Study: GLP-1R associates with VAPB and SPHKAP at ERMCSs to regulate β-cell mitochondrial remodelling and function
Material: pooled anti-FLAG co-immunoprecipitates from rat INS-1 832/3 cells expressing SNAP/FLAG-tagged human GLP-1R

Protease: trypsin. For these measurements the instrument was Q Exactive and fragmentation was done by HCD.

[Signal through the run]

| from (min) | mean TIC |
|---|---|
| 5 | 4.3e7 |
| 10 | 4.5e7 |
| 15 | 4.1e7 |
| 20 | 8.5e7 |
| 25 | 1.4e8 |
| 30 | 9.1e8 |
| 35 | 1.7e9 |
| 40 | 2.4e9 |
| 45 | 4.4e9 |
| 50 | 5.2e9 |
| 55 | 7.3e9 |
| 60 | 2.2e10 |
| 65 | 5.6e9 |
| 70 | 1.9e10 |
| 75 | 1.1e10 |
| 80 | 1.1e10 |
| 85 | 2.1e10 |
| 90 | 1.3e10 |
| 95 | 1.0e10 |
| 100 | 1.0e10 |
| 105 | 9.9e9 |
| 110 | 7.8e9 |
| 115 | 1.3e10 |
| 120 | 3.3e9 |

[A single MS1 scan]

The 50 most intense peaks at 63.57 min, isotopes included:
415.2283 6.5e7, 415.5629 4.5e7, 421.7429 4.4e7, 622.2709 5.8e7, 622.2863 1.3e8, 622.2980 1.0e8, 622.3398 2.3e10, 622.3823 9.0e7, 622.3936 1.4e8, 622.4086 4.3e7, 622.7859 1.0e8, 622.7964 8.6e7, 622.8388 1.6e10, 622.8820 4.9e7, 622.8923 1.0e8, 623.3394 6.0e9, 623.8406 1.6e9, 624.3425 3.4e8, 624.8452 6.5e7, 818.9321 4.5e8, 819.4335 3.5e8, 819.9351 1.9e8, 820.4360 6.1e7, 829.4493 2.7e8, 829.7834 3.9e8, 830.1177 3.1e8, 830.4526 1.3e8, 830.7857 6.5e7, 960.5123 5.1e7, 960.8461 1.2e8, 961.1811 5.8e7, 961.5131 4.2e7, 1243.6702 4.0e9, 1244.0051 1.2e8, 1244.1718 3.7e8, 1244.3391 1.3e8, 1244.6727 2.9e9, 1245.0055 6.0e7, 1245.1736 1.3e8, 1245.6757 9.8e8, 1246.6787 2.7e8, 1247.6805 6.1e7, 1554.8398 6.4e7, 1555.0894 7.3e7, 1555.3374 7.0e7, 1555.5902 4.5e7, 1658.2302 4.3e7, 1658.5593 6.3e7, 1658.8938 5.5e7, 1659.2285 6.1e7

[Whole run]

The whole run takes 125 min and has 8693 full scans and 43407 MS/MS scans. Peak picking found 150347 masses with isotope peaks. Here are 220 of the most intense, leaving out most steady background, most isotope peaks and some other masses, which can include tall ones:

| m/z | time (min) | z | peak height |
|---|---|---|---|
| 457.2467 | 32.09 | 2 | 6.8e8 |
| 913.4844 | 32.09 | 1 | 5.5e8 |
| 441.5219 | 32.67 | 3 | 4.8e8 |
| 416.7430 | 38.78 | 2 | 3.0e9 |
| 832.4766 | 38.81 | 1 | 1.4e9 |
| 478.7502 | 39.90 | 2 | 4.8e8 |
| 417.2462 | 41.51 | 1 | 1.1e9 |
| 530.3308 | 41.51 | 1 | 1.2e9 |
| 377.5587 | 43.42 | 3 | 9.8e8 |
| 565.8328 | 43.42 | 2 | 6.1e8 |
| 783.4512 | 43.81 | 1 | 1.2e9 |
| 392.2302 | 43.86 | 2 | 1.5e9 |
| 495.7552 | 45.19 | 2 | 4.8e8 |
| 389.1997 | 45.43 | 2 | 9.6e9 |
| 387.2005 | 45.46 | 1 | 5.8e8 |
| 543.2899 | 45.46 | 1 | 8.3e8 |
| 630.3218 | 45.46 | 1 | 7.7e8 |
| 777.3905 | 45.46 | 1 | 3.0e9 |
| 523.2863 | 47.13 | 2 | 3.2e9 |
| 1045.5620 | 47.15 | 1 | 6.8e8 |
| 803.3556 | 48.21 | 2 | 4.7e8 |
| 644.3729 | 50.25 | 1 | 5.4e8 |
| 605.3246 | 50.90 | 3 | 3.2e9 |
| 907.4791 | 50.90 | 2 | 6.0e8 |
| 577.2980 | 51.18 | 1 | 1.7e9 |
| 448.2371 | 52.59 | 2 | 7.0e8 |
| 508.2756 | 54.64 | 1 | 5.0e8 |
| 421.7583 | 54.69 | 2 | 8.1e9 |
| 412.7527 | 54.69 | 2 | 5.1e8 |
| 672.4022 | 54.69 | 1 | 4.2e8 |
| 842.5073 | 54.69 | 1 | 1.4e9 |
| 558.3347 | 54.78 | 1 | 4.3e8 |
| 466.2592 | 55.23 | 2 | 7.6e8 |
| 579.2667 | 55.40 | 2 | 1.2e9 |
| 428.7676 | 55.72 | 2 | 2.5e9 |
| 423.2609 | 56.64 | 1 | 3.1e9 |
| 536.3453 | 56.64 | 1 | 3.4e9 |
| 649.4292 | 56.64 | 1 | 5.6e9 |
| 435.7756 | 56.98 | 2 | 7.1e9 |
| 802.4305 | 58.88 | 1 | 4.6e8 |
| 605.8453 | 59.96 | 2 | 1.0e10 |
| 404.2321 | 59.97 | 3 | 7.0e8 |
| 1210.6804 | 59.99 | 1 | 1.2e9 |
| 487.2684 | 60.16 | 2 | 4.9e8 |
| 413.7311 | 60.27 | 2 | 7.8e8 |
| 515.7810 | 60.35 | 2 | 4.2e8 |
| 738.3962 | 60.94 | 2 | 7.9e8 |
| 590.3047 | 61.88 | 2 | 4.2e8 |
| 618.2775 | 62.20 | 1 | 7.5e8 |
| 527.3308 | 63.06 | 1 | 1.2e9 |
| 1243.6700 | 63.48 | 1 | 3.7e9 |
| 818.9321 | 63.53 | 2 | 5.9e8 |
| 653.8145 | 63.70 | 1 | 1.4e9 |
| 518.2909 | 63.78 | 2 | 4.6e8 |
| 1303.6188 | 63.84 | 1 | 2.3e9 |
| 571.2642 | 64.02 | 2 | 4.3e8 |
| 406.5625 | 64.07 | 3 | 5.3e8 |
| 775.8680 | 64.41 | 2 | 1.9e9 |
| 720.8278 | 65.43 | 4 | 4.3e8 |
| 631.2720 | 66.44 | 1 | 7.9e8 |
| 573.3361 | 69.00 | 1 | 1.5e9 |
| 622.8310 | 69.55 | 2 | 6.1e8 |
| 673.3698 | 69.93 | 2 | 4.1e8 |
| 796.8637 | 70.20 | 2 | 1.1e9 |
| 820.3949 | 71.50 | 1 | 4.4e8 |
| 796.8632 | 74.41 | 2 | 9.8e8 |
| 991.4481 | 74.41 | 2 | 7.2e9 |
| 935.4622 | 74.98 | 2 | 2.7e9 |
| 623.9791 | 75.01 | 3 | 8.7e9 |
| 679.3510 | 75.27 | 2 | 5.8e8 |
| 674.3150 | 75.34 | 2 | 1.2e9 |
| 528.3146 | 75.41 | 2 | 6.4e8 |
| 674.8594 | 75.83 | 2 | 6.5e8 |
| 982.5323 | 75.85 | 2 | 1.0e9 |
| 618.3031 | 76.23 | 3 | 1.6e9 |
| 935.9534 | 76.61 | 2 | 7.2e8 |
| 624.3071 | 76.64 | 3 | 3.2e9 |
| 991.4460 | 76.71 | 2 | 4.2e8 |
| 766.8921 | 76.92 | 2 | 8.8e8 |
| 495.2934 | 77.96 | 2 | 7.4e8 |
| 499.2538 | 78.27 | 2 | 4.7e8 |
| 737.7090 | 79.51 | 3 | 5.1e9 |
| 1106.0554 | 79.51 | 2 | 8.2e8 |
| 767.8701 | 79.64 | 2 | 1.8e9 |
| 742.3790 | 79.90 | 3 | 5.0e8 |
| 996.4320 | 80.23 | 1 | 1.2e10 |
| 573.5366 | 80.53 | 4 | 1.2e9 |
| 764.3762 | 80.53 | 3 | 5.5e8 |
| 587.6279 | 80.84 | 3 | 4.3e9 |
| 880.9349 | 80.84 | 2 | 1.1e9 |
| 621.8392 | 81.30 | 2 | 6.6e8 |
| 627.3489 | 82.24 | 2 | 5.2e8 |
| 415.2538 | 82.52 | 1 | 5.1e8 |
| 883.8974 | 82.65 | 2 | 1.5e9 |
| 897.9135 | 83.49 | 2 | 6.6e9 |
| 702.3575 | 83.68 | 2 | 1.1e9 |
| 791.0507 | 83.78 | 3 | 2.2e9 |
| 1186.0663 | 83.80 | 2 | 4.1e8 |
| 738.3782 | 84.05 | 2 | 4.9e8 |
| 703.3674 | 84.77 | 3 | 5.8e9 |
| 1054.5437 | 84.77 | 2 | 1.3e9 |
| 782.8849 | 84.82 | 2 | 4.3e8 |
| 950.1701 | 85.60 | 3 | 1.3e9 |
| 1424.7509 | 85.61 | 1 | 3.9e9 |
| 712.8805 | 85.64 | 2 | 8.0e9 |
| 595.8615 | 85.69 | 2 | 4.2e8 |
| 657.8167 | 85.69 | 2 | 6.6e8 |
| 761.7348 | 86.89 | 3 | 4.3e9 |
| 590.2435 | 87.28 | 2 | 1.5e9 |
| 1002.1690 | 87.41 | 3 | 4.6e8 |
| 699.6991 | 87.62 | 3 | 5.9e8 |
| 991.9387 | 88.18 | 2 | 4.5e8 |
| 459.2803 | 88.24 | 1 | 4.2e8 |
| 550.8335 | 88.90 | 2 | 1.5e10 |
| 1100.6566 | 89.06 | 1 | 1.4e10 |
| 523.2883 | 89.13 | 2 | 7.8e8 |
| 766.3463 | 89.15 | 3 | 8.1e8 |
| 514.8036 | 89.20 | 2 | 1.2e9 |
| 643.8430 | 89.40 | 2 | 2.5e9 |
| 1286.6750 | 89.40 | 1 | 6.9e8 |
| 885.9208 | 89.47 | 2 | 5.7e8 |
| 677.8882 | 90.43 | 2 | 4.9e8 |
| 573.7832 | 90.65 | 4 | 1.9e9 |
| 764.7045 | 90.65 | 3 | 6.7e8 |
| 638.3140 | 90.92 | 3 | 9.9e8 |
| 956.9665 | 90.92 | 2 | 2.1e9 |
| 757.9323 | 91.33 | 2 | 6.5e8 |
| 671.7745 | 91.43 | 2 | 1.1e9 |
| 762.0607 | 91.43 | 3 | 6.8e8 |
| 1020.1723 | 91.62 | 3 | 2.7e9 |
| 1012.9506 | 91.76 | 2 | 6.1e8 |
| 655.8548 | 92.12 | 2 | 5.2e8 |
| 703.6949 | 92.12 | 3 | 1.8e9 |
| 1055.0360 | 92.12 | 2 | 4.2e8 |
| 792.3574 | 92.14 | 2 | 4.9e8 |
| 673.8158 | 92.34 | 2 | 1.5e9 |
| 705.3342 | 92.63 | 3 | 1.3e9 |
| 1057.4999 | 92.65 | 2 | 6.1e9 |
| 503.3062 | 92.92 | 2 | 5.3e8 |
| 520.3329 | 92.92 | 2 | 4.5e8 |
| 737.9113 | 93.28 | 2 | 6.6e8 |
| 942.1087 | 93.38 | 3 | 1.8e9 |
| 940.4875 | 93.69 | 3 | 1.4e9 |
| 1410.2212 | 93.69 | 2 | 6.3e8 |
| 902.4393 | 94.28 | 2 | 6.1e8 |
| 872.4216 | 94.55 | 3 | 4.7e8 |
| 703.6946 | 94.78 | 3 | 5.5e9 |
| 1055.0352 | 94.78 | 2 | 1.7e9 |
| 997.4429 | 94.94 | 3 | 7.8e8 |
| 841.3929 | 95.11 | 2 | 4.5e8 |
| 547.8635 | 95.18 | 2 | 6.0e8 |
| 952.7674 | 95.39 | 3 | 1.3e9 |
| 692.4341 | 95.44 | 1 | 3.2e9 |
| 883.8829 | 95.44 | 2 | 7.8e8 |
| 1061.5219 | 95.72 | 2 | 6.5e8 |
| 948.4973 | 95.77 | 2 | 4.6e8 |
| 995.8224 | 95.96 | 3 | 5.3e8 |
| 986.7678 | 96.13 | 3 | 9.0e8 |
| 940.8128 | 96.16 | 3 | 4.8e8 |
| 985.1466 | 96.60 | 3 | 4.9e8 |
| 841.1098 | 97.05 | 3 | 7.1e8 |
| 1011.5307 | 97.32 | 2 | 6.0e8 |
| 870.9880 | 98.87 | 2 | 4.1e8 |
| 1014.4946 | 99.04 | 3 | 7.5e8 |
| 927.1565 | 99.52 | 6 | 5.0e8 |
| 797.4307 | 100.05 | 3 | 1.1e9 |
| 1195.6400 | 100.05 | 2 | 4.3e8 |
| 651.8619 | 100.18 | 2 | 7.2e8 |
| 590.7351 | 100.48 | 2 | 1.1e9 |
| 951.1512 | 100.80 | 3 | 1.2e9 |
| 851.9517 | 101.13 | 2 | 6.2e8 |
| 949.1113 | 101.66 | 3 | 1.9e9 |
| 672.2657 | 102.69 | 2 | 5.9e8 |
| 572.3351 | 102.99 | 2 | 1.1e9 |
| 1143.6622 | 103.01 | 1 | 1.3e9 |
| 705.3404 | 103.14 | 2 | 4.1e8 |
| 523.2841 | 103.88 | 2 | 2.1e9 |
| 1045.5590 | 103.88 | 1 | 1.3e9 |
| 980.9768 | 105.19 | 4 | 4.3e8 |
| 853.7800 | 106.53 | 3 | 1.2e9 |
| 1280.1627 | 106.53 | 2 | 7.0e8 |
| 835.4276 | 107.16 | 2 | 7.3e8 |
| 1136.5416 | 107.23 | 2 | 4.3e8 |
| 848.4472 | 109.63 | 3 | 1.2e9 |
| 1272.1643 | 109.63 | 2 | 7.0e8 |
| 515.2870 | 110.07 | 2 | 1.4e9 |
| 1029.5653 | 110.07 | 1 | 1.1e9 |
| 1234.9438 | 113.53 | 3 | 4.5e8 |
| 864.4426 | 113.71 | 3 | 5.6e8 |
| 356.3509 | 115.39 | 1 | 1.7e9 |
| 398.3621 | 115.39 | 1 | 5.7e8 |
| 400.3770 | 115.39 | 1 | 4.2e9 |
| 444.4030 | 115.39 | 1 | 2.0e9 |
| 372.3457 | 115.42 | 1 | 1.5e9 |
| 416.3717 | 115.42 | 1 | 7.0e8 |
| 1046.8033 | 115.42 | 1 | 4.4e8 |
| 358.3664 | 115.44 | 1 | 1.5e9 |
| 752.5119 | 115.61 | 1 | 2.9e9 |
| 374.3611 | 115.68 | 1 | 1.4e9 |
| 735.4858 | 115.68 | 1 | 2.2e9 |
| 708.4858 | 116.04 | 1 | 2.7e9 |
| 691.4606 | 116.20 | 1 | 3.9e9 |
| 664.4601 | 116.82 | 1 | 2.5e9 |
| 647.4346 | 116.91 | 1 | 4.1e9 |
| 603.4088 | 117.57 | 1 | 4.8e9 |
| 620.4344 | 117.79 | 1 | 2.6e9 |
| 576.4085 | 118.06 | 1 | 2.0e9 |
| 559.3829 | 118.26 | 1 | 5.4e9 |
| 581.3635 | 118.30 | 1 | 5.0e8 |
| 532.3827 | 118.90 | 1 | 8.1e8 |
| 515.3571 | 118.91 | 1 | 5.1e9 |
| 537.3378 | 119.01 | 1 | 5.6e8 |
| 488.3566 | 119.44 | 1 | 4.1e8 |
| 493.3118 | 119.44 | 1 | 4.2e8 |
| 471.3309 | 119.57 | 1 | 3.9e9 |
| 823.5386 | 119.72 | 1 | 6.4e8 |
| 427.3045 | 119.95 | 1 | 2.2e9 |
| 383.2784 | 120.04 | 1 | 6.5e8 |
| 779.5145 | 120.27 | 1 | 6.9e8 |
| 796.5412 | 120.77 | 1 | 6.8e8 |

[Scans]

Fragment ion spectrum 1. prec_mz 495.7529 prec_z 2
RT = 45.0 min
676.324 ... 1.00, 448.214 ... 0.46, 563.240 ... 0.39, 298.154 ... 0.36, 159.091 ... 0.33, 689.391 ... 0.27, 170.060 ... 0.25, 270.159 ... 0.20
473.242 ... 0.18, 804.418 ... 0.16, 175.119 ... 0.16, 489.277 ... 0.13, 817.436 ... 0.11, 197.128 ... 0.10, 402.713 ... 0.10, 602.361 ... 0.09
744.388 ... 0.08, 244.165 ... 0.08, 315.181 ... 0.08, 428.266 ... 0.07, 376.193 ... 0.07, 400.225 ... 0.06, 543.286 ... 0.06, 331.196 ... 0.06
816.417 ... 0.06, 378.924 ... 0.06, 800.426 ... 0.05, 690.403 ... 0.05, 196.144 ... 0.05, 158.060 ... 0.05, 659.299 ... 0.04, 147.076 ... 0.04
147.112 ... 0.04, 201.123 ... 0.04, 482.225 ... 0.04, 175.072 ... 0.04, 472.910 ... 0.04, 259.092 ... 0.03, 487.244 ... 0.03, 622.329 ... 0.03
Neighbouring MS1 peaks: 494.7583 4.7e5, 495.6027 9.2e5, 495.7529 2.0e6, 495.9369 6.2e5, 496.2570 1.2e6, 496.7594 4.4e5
Peak identities: 175.119 y1 +R; 448.214 y4 +GSE; 563.240 y5 +D; 676.324 y6 +I; 804.418 y7 +K; 402.713 y7^2; 315.181 b2 +WK; 428.266 b3 +I; 543.286 b4 +D; 659.299 y6-NH3; 298.154 b2-NH3; 487.244 p-NH3^2; 159.091 W immonium
ID: WKIDGSER - very strong

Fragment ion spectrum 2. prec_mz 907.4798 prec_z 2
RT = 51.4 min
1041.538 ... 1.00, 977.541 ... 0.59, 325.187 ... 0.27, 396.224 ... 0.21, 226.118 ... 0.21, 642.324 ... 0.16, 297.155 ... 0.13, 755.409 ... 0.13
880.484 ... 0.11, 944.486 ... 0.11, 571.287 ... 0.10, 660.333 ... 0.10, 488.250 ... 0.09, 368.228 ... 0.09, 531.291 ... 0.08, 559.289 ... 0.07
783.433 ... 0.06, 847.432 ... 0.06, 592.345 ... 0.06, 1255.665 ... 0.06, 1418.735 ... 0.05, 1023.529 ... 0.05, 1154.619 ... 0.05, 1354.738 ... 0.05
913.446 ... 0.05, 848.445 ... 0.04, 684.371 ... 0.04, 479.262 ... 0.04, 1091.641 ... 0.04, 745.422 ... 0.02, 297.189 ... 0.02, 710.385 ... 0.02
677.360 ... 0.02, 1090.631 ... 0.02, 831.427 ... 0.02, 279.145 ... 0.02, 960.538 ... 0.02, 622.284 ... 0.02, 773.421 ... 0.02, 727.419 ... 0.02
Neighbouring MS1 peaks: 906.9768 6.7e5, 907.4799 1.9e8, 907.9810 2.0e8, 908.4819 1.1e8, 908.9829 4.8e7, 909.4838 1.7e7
Peak identities: 622.284 y5; 847.432 y7 +PK; 944.486 y8 +P; 1041.538 y9 +P; 1154.619 y10 +I; 1255.665 y11 +T; 1418.735 y12 +Y; 297.155 b3 +APQ; 396.224 b4 +V; 559.289 b5 +Y; 660.333 b6 +T; 773.421 b7 +I; 783.433 y7-CH4SO; 880.484 y8-CH4SO; 977.541 y9-CH4SO; 1023.529 y9-H2O; 1090.631 y10-CH4SO; 1354.738 y12-CH4SO; 279.145 b3-H2O; 642.324 b6-H2O; 755.409 b7-H2O; 368.228 a4; 531.291 a5; 745.422 a7; 226.118 int(PQ); 325.187 int(PQV); 488.250 int(PQVY); 677.360 int(PPPKEQ)
ID: APQVYTIPPPKEQM(ox)AK - very strong

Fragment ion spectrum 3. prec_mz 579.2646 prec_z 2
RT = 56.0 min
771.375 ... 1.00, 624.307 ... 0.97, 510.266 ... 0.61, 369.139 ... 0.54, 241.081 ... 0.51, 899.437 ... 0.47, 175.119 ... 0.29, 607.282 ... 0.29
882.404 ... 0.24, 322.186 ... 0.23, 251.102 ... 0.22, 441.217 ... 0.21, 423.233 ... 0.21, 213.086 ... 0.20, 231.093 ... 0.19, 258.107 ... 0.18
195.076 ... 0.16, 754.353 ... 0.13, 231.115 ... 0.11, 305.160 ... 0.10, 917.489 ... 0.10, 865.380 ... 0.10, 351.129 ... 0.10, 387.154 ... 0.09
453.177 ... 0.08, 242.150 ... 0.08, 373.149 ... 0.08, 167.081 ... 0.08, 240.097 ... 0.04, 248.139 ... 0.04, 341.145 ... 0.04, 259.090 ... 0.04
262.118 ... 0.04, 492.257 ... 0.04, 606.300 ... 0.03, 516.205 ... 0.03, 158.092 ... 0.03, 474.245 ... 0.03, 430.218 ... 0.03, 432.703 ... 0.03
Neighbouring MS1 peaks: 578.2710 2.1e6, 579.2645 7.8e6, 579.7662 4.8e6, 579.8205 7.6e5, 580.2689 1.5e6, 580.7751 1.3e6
Peak identities: 175.119 y1 +R; 322.186 y2 +F; 423.233 y3 +T; 510.266 y4 +S; 624.307 y5 +N; 771.375 y6 +F; 899.437 y7 +Q; 259.090 b2 +EE; 387.154 b3 +Q; 158.092 y1-NH3; 305.160 y2-NH3; 492.257 y4-H2O; 606.300 y5-H2O; 607.282 y5-NH3; 754.353 y6-NH3; 882.404 y7-NH3; 441.217 y7-H2O^2; 241.081 b2-H2O; 369.139 b3-H2O; 516.205 b4-H2O; 240.097 int(EQ-H2O); 258.107 int(EQ); 262.118 int(FN)
ID: EEQFNSTFR - very strong

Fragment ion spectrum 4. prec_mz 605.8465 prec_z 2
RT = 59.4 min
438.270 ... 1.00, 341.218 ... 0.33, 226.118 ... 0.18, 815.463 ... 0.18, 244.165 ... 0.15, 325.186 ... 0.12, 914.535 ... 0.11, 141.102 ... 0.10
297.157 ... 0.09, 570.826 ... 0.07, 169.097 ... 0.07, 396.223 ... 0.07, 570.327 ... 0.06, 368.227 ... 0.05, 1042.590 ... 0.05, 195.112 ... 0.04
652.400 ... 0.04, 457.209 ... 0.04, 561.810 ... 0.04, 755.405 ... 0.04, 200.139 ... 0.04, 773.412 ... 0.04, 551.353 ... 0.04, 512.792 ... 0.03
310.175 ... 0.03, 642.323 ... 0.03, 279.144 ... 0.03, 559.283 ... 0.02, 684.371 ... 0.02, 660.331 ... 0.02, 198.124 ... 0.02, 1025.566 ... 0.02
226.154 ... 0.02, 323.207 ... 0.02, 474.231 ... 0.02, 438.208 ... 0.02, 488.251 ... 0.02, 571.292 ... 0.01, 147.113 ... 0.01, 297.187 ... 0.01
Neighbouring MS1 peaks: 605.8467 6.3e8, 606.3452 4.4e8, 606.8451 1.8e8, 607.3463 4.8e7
Against scan 2, the neutral mass is about 603.27 Da lighter. Shared peaks include scan 2's b3, b4, b5, b6 and b7. Shifted by that mass: scan 2's y7 to 244.165 (y2 here), y8 to 341.218 (y3 here), y9 to 438.270 (y4 here), y10 to 551.353 (y5 here), y11 to 652.400 (y6 here).
Peak identities: 147.113 y1 +K; 244.165 y2 +P; 341.218 y3 +P; 438.270 y4 +P; 551.353 y5 +I; 652.400 y6 +T; 815.463 y7 +Y; 914.535 y8 +V; 1042.590 y9 +Q; 570.327 y10^2 +P; 169.097 b2 +AP; 297.157 b3 +Q; 396.223 b4 +V; 559.283 b5 +Y; 660.331 b6 +T; 773.412 b7 +I; 226.154 y2-H2O; 323.207 y3-H2O; 1025.566 y9-NH3; 512.792 y9-H2O^2; 561.810 y10-NH3^2; 279.144 b3-H2O; 642.323 b6-H2O; 755.405 b7-H2O; 141.102 a2; 368.227 a4; 195.112 int(PP); 198.124 int(PQ-CO); 226.118 int(PQ); 325.186 int(PQV); 488.251 int(PQVY); 570.826 y10^2 iso1
ID: APQVYTIPPPK - very strong

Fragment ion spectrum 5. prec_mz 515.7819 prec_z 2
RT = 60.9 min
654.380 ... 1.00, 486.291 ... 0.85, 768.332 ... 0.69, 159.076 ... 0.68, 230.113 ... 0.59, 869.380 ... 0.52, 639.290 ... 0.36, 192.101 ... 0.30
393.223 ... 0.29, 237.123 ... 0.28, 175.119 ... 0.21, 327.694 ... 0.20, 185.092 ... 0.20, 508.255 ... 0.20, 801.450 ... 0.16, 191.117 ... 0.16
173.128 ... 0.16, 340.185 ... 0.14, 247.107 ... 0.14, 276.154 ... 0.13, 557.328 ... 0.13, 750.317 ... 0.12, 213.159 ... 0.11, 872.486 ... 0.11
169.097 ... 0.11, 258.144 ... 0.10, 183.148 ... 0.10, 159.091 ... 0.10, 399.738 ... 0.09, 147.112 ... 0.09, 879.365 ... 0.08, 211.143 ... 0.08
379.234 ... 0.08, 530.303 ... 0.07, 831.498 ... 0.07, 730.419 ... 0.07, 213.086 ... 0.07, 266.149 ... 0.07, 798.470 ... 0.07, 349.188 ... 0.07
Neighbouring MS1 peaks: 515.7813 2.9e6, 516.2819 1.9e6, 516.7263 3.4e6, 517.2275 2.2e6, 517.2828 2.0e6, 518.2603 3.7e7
Peak identities: 147.112 y1 +K; 276.154 y2 +E; 486.291 y4 +PI; 557.328 y5 +A; 654.380 y6 +P; 327.694 y6^2; 801.450 y7 +F; 872.486 y8 +A; 159.076 b2 +SA; 230.113 b3 +A; 258.144 y2-H2O; 169.097 int(PA); 183.148 int(PI-CO); 211.143 int(PI); 266.149 int(PAP); 340.185 int(PIE); 379.234 int(PAPI)
ID: SAAFPAPIEK - very strong

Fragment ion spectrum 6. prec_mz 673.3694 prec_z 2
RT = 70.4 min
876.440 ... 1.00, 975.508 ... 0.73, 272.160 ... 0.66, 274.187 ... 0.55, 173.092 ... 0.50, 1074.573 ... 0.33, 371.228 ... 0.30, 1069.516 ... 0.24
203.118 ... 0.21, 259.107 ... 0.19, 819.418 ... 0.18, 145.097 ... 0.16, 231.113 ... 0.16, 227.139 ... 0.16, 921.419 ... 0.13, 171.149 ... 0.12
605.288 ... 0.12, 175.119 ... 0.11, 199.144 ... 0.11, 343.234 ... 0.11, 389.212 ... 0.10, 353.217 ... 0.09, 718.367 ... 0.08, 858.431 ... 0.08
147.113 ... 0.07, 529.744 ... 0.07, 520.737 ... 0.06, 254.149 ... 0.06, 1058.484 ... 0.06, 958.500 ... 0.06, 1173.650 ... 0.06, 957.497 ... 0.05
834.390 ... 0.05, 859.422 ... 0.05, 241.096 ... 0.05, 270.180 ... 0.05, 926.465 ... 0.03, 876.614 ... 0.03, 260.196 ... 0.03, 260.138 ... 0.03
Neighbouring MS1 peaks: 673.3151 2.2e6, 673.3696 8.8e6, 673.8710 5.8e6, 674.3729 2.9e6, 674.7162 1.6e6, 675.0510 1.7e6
Peak identities: 175.119 y1 +R; 274.187 y2 +V; 389.212 y3 +D; 605.288 y5 +TD; 718.367 y6 +I; 819.418 y7 +T; 876.440 y8 +G; 975.508 y9 +V; 1074.573 y10 +V; 1173.650 y11 +V; 173.092 b2 +TA; 272.160 b3 +V; 371.228 b4 +V; 858.431 y8-H2O; 957.497 y9-H2O; 254.149 b3-H2O; 353.217 b4-H2O; 145.097 a2; 343.234 a4; 171.149 int(VV-CO); 199.144 int(VV); 270.180 int(AVV); 958.500 y9-H2O iso1
ID: TAVVVGTITDDVR - very strong

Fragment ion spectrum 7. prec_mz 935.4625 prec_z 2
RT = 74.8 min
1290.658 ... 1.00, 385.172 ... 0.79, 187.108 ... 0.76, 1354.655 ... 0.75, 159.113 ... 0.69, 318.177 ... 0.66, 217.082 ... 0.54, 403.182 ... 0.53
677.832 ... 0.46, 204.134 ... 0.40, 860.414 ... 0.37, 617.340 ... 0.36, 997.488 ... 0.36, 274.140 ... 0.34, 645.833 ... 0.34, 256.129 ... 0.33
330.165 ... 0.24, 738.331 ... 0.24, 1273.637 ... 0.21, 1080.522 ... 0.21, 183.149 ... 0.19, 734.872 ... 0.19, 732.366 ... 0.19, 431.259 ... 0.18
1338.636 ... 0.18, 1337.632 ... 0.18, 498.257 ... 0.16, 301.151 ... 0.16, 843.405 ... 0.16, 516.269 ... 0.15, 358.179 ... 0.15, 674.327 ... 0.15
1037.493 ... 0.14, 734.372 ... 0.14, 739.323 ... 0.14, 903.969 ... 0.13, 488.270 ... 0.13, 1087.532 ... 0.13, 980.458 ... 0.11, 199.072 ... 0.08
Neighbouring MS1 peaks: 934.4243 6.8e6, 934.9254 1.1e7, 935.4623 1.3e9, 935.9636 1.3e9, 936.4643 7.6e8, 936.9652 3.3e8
Peak identities: 204.134 y2 +GK; 318.177 y3 +N; 431.259 y4 +L; 617.340 y5 +W; 732.366 y6 +D; 860.414 y7 +Q; 997.488 y8 +H; 1354.655 y11 +PIM(ox); 677.832 y11^2; 734.372 y12^2 +L; 187.108 b2 +SV; 274.140 b3 +S; 403.182 b4 +E; 516.269 b5 +L; 301.151 y3-NH3; 843.405 y7-NH3; 980.458 y8-NH3; 1080.522 y9-CH4SO; 1290.658 y11-CH4SO; 1337.632 y11-NH3; 645.833 y11-CH4SO^2; 256.129 b3-H2O; 385.172 b4-H2O; 498.257 b5-H2O; 159.113 a2; 488.270 a5; 199.072 int(SE-H2O); 217.082 int(SE); 330.165 int(SEL); 358.179 int(PIM(ox)); 734.872 y12^2 iso1; 1338.636 y11-NH3 iso1
ID: SVSELPIM(ox)HQDWLNGK - very strong

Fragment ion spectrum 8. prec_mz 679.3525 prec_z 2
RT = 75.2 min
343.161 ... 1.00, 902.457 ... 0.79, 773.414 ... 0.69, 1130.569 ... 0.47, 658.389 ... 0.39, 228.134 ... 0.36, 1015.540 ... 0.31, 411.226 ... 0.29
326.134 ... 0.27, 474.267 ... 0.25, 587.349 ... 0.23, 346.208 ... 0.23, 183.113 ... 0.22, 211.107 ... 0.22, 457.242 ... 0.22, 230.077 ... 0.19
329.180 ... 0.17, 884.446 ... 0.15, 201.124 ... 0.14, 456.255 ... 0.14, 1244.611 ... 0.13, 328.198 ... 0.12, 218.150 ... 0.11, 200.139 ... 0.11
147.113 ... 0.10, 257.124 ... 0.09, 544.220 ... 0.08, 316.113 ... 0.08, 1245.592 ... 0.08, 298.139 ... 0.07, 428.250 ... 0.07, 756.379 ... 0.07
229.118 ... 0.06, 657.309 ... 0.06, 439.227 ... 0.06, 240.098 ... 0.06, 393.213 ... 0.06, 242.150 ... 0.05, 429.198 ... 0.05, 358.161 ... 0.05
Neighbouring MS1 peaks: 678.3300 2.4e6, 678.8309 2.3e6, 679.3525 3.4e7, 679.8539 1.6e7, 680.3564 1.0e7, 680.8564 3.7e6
Peak identities: 147.113 y1 +K; 218.150 y2 +A; 346.208 y3 +Q; 474.267 y4 +Q; 587.349 y5 +L; 658.389 y6 +A; 773.414 y7 +D; 902.457 y8 +E; 1015.540 y9 +L; 1130.569 y10 +D; 1244.611 y11 +N; 228.134 b2 +LN; 343.161 b3 +D; 201.124 y2-NH3; 328.198 y3-H2O; 329.180 y3-NH3; 456.255 y4-H2O; 457.242 y4-NH3; 211.107 b2-NH3; 326.134 b3-NH3; 200.139 a2; 229.118 int(DL); 230.077 int(ND); 242.150 int(LQ); 257.124 int(QQ); 316.113 int(EDA); 358.161 int(DLE); 429.198 int(LEDA)
ID: LNDLEDALQQAK - very strong

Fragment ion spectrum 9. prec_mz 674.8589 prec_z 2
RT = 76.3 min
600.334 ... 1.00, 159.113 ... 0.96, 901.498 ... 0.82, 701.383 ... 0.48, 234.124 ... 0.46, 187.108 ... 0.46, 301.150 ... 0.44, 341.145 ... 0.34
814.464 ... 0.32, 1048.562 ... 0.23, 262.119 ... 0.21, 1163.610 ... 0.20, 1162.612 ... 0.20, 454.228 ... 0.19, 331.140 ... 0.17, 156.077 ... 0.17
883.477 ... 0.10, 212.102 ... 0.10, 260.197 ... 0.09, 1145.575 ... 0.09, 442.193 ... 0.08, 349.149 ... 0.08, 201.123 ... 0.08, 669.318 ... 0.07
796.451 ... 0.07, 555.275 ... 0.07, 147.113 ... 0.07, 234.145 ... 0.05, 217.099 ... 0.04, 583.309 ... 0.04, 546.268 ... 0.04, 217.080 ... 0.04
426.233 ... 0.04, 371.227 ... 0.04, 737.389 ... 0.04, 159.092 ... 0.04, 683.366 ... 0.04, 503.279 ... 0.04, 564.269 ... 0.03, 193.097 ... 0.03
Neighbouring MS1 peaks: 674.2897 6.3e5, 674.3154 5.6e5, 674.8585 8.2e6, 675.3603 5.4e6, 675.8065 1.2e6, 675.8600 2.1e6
Peak identities: 147.113 y1 +K; 260.197 y2 +I; 503.279 y4 +NE; 600.334 y5 +P; 701.383 y6 +T; 814.464 y7 +L; 901.498 y8 +S; 1048.562 y9 +F; 1162.612 y10 +N; 187.108 b2 +SV; 301.150 b3 +N; 371.227 y3-H2O; 583.309 y5-NH3; 683.366 y6-H2O; 796.451 y7-H2O; 1145.575 y10-NH3; 159.113 a2; 201.123 int(SL); 212.102 int(PN); 234.124 int(NF-CO); 262.119 int(NF); 331.140 int(NFS-H2O); 341.145 int(PNE); 349.149 int(NFS); 426.233 int(LTPN); 442.193 int(TPNE); 454.228 int(PNEI); 1163.610 y10 iso1
ID: SVNFSLTPNEIK - very strong

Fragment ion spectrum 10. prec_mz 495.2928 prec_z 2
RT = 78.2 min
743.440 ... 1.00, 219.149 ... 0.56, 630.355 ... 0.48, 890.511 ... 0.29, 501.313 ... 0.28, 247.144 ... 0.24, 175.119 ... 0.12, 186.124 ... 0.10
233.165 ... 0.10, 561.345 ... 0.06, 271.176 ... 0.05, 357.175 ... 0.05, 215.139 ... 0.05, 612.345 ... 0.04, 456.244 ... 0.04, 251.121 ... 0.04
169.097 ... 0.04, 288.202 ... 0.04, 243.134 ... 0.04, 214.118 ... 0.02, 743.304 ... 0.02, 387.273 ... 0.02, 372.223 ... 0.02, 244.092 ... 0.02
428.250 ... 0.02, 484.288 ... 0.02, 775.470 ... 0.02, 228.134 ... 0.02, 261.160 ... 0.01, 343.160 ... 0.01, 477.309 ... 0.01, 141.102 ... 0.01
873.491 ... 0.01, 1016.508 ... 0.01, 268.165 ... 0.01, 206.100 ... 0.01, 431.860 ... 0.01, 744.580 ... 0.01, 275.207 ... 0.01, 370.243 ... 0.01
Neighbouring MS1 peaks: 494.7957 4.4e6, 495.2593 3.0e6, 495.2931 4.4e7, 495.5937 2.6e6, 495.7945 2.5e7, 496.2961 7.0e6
Peak identities: 175.119 y1 +R; 288.202 y2 +I; 387.273 y3 +V; 501.313 y4 +N; 630.355 y5 +E; 743.440 y6 +L; 372.223 y6^2; 890.511 y7 +F; 247.144 b2 +VF; 271.176 y2-NH3; 370.243 y3-NH3; 484.288 y4-NH3; 612.345 y5-H2O; 219.149 a2; 186.124 int(NV-CO); 214.118 int(NV); 215.139 int(LE-CO); 233.165 int(FL-CO); 243.134 int(LE); 244.092 int(EN); 261.160 int(FL); 343.160 int(ENV); 357.175 int(LEN); 456.244 int(LENV)
ID: VFLENVIR - very strong

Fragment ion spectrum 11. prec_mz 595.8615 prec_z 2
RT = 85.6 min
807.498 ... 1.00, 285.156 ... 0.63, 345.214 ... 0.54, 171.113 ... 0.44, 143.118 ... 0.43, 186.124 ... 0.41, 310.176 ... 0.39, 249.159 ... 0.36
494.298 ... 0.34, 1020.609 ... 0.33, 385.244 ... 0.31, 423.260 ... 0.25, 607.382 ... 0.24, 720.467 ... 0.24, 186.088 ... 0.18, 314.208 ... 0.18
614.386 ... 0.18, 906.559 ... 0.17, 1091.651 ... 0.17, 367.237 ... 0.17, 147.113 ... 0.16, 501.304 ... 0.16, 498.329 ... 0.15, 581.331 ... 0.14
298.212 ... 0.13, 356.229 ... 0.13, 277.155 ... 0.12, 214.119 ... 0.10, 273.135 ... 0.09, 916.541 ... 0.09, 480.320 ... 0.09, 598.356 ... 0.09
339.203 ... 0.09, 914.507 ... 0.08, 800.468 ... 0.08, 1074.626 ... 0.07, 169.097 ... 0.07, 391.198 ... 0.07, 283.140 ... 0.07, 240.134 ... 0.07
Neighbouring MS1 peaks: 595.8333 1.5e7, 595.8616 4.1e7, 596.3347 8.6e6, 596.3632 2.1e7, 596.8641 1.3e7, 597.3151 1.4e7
Peak identities: 147.113 y1 +K; 310.176 y2 +Y; 423.260 y3 +L; 494.298 y4 +A; 607.382 y5 +L; 720.467 y6 +L; 807.498 y7 +S; 906.559 y8 +V; 1020.609 y9 +N; 1091.651 y10 +A; 171.113 b2 +VA; 285.156 b3 +N; 1074.626 y10-NH3; 143.118 a2; 186.088 int(AN); 186.124 int(NV-CO); 214.119 int(NV); 298.212 int(LLA); 314.208 int(SLL); 385.244 int(SLLA)
ID: VANVSLLALYK - very strong
Probable co-eluting peptide: YLNWIGVPTK [z=2] - 277.155 b2; 345.214 y3; 391.198 b3; 501.304 y5; 614.386 y6; 800.468 y7; 914.507 y8

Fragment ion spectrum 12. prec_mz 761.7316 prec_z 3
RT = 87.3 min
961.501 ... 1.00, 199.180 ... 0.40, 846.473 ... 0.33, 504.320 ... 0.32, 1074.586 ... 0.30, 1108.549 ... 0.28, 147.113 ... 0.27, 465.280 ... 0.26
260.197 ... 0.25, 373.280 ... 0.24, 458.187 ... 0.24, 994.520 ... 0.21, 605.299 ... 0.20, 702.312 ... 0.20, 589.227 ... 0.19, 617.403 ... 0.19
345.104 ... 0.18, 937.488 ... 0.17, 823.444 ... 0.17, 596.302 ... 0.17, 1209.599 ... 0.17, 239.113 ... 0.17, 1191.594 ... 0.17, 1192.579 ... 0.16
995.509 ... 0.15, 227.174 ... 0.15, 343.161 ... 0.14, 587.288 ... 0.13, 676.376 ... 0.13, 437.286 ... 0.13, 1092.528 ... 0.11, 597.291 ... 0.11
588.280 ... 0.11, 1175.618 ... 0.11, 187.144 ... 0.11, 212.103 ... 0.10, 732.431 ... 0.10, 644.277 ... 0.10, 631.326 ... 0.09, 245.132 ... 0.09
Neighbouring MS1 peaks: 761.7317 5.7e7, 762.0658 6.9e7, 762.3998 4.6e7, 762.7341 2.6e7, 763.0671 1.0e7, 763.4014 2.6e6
Peak identities: 147.113 y1 +K; 260.197 y2 +I; 373.280 y3 +L; 187.144 y3^2; 504.320 y4 +M; 617.403 y5 +I; 732.431 y6 +D; 846.473 y7 +N; 961.501 y8 +D; 1074.586 y9 +L; 227.174 b2 +II; 465.280 b4 +TH; 676.376 b6 +PN; 823.444 b7 +F; 937.488 b8 +N; 1108.549 b10 +GN; 1209.599 b11 +T; 605.299 b11^2; 1191.594 b11-H2O; 1192.579 b11-NH3; 596.302 b11-H2O^2; 199.180 a2; 437.286 a4; 212.103 int(PN); 239.113 int(TH); 245.132 int(IM); 343.161 int(LDN); 345.104 int(DND); 458.187 int(LDND); 644.277 int(PNFNGN)
ID: IITHPNFNGNTLDNDIMLIK - very strong

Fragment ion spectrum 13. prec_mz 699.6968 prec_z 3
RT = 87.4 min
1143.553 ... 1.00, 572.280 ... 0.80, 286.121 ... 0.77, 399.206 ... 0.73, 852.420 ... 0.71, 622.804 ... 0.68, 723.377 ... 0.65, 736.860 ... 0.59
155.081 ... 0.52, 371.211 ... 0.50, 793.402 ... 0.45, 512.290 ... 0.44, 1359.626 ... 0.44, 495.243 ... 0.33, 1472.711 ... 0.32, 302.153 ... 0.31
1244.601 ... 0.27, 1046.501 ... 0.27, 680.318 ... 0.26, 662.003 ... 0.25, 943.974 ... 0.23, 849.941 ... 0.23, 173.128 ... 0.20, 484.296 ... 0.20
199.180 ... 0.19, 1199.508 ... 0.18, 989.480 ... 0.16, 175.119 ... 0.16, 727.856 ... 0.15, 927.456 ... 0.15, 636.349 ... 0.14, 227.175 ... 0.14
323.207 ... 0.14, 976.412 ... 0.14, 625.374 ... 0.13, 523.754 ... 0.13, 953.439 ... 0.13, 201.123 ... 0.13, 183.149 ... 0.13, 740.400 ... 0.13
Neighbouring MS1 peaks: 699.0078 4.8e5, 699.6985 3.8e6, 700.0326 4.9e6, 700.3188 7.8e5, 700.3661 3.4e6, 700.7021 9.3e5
Peak identities: 175.119 y1 +R; 636.349 y5; 723.377 y6 +S; 852.420 y7 +E; 989.480 y8 +H; 495.243 y8^2; 1046.501 y9 +G; 523.754 y9^2; 1143.553 y10 +P; 572.280 y10^2; 1244.601 y11 +T; 622.804 y11^2; 1359.626 y12 +D; 680.318 y12^2; 1472.711 y13 +I; 736.860 y13^2; 793.402 y14^2 +I; 849.941 y15^2 +L; 943.974 y17^2 +GM; 662.003 y18^3 +P; 399.206 b4; 512.290 b5 +L; 625.374 b6 +I; 727.856 y13-H2O^2; 183.149 a2; 371.211 a4; 484.296 a5; 155.081 int(PG); 199.180 int(LI-CO); 227.175 int(LI); 286.121 int(PGM); 302.153 int(GML)
ID: IPGMLIIDTPGHESFSNLR - very strong

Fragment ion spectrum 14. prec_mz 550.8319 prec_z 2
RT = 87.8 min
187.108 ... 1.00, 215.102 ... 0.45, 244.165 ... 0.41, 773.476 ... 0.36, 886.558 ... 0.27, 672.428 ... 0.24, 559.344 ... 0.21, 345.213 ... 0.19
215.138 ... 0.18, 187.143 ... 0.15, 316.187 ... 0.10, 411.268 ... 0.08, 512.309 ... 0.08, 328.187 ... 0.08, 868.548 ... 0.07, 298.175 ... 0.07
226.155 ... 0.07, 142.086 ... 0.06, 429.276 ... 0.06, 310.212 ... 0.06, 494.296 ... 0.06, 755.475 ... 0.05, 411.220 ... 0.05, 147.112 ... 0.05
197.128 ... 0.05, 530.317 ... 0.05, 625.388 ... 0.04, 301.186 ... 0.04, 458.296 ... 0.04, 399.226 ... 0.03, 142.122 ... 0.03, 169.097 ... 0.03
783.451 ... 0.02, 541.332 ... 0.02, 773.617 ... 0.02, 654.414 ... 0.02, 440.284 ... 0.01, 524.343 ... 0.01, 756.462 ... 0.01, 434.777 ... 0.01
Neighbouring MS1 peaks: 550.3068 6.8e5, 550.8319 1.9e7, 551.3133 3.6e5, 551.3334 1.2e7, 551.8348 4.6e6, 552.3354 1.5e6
Peak identities: 147.112 y1 +K; 244.165 y2 +P; 345.213 y3 +T; 458.296 y4 +L; 559.344 y5 +T; 672.428 y6 +I; 773.476 y7 +T; 886.558 y8 +L; 215.102 b2 +DV; 328.187 b3 +L; 226.155 y2-H2O; 440.284 y4-H2O; 541.332 y5-H2O; 654.414 y6-H2O; 868.548 y8-H2O; 434.777 y8-H2O^2; 411.220 b4-H2O; 187.108 a2; 187.143 int(LT-CO); 197.128 int(LT-H2O); 215.138 int(LT); 298.175 int(TIT-H2O); 316.187 int(TIT)
ID: DVLTITLTPK - very strong

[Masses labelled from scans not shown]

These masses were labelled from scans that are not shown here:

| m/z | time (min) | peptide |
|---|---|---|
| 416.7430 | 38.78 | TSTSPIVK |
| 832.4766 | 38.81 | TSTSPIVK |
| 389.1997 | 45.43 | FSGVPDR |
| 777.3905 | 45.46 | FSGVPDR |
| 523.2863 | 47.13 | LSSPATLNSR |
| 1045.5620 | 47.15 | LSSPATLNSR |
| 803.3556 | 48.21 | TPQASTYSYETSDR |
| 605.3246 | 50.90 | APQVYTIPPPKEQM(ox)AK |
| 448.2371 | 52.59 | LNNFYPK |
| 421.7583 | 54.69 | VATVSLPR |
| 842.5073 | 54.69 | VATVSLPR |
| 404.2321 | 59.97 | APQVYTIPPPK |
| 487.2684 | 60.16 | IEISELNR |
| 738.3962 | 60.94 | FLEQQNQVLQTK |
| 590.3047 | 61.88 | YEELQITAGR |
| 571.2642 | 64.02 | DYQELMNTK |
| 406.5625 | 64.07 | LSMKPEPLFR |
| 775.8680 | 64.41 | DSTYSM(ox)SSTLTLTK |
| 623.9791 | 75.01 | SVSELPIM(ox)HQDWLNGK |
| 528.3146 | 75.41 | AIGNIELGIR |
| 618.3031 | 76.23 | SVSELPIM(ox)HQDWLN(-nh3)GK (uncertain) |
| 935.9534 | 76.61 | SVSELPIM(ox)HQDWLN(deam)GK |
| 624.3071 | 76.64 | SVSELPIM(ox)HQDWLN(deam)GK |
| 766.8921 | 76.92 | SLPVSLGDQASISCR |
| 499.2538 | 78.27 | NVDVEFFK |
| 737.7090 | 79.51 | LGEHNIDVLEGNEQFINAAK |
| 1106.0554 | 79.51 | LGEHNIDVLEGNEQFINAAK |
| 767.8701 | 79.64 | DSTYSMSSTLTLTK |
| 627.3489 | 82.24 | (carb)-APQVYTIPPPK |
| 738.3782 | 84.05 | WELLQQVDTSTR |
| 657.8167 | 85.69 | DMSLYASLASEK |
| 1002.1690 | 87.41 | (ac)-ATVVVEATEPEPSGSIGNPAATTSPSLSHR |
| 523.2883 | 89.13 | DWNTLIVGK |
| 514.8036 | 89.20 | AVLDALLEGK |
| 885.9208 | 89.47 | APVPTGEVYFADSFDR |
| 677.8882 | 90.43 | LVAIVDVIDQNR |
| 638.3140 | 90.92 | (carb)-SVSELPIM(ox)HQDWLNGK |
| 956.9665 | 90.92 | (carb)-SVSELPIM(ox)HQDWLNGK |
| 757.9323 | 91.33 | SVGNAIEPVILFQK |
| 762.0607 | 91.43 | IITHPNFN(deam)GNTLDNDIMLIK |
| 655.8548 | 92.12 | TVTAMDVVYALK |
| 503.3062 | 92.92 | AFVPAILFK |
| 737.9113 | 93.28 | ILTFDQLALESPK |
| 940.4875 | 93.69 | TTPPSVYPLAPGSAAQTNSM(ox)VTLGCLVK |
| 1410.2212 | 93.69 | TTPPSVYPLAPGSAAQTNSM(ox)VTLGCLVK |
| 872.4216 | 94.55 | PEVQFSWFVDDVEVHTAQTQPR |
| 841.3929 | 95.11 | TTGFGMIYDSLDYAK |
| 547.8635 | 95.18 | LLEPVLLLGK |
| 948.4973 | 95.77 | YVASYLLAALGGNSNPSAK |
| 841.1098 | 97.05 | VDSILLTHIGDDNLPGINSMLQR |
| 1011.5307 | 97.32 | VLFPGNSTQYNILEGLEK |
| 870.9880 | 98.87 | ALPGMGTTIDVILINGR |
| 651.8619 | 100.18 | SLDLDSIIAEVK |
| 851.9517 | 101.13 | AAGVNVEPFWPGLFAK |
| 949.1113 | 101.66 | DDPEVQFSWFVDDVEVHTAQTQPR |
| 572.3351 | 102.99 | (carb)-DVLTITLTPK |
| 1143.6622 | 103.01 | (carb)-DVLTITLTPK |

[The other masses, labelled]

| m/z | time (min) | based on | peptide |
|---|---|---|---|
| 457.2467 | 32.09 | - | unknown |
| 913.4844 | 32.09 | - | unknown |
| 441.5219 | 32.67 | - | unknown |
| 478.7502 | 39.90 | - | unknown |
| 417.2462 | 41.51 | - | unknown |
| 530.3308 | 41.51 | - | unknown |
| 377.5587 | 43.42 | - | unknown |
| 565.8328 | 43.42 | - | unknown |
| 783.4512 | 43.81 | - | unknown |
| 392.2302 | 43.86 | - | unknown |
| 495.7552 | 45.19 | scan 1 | WKIDGSER |
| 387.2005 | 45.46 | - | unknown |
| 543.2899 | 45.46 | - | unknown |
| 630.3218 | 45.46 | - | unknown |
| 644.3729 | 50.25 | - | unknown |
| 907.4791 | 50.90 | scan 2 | APQVYTIPPPKEQM(ox)AK |
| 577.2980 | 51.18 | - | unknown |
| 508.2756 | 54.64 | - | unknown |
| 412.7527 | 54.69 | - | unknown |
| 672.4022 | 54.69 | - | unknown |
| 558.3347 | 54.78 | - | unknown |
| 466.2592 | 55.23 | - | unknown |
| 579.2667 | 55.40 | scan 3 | EEQFNSTFR |
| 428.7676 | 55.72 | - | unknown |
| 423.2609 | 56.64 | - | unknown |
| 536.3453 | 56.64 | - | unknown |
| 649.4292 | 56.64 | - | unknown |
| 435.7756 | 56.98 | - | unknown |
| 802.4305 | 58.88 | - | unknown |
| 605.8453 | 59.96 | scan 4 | APQVYTIPPPK |
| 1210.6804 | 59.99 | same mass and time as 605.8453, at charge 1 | APQVYTIPPPK |
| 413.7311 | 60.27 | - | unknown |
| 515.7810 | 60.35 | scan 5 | SAAFPAPIEK |
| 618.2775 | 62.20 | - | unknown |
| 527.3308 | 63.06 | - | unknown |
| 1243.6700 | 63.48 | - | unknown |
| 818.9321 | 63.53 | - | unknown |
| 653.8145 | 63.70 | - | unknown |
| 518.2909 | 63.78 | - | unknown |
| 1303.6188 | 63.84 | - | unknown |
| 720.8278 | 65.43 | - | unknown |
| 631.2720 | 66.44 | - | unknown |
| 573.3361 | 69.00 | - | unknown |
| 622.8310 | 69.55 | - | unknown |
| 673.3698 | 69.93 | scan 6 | TAVVVGTITDDVR |
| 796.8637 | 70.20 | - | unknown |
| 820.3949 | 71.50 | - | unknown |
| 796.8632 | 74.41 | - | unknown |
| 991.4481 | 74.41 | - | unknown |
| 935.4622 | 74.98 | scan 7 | SVSELPIM(ox)HQDWLNGK |
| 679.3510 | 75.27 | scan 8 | LNDLEDALQQAK |
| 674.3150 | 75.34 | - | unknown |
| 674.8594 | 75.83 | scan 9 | SVNFSLTPNEIK |
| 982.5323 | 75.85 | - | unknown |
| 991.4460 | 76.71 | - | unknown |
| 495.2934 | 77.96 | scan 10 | VFLENVIR |
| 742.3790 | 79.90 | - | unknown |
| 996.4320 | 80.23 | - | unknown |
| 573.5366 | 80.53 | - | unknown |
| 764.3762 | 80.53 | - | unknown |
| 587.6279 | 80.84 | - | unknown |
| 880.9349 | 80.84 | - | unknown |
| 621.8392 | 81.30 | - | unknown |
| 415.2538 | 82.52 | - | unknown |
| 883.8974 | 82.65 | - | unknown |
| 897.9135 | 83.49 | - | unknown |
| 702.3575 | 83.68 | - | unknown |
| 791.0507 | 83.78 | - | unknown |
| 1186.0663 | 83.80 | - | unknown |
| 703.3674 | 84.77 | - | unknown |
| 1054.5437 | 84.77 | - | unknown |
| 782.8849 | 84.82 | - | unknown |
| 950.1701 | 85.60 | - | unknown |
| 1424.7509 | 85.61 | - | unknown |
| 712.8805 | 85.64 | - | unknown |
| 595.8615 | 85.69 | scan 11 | VANVSLLALYK |
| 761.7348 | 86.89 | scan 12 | IITHPNFNGNTLDNDIMLIK |
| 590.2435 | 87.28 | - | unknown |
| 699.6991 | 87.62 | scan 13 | IPGMLIIDTPGHESFSNLR |
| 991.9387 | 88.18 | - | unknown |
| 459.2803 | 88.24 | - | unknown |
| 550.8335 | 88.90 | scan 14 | DVLTITLTPK |
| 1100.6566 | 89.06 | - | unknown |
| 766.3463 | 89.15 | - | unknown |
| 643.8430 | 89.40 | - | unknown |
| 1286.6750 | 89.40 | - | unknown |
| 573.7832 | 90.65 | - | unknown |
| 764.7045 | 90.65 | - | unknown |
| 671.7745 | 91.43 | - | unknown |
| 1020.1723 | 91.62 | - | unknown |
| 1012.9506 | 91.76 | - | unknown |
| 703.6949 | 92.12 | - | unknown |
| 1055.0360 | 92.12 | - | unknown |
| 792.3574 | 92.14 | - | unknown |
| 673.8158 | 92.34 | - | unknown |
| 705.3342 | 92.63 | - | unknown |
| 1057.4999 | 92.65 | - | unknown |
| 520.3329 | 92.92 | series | probably an ethoxylated polymer, in a series 44.026 Da apart in neutral mass |
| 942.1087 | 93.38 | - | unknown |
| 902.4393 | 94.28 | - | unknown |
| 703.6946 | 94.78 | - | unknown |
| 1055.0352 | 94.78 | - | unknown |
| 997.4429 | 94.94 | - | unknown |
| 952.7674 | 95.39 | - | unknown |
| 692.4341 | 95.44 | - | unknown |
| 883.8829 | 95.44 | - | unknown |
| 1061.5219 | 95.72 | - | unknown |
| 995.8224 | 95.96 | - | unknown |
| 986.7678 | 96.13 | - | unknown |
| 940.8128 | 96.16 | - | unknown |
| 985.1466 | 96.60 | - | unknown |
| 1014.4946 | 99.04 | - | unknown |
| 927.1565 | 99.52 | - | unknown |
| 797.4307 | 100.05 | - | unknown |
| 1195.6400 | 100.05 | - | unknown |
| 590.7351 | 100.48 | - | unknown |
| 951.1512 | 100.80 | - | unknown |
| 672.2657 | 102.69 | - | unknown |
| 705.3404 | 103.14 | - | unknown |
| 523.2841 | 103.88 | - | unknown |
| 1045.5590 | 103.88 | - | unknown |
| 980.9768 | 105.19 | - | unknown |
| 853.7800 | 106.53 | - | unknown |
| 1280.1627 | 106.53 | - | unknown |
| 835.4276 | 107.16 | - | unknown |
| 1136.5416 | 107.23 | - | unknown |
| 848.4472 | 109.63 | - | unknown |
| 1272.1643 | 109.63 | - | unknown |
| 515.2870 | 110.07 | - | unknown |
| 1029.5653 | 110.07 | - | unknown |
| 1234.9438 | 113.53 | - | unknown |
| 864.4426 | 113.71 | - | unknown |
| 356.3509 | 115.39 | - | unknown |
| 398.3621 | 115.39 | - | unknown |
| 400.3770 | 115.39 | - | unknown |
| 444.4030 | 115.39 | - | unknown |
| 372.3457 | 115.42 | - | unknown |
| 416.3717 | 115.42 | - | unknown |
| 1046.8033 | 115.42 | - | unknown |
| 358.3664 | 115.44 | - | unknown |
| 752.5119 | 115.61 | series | probably an ethoxylated polymer, in a series 44.026 Da apart in neutral mass |
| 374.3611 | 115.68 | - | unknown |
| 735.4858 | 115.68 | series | probably an ethoxylated polymer, in a series 44.026 Da apart in neutral mass |
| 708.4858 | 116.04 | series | probably an ethoxylated polymer, in a series 44.026 Da apart in neutral mass |
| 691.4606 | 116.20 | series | probably an ethoxylated polymer, in a series 44.026 Da apart in neutral mass |
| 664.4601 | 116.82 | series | probably an ethoxylated polymer, in a series 44.026 Da apart in neutral mass |
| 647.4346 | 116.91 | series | probably an ethoxylated polymer, in a series 44.026 Da apart in neutral mass |
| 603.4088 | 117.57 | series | probably an ethoxylated polymer, in a series 44.026 Da apart in neutral mass |
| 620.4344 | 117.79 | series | probably an ethoxylated polymer, in a series 44.026 Da apart in neutral mass |
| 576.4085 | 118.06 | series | probably an ethoxylated polymer, in a series 44.026 Da apart in neutral mass |
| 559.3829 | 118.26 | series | probably an ethoxylated polymer, in a series 44.026 Da apart in neutral mass |
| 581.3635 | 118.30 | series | probably an ethoxylated polymer, in a series 44.026 Da apart in neutral mass |
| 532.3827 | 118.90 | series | probably an ethoxylated polymer, in a series 44.026 Da apart in neutral mass |
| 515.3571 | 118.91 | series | probably an ethoxylated polymer, in a series 44.026 Da apart in neutral mass |
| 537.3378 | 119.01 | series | probably an ethoxylated polymer, in a series 44.026 Da apart in neutral mass |
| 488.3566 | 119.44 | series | probably an ethoxylated polymer, in a series 44.026 Da apart in neutral mass |
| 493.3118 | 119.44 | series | probably an ethoxylated polymer, in a series 44.026 Da apart in neutral mass |
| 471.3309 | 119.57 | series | probably an ethoxylated polymer, in a series 44.026 Da apart in neutral mass |
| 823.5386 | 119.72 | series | probably an ethoxylated polymer, in a series 44.026 Da apart in neutral mass |
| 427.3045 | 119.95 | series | probably an ethoxylated polymer, in a series 44.026 Da apart in neutral mass |
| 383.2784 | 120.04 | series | probably an ethoxylated polymer, in a series 44.026 Da apart in neutral mass |
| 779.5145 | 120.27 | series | probably an ethoxylated polymer, in a series 44.026 Da apart in neutral mass |
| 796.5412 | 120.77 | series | probably an ethoxylated polymer, in a series 44.026 Da apart in neutral mass |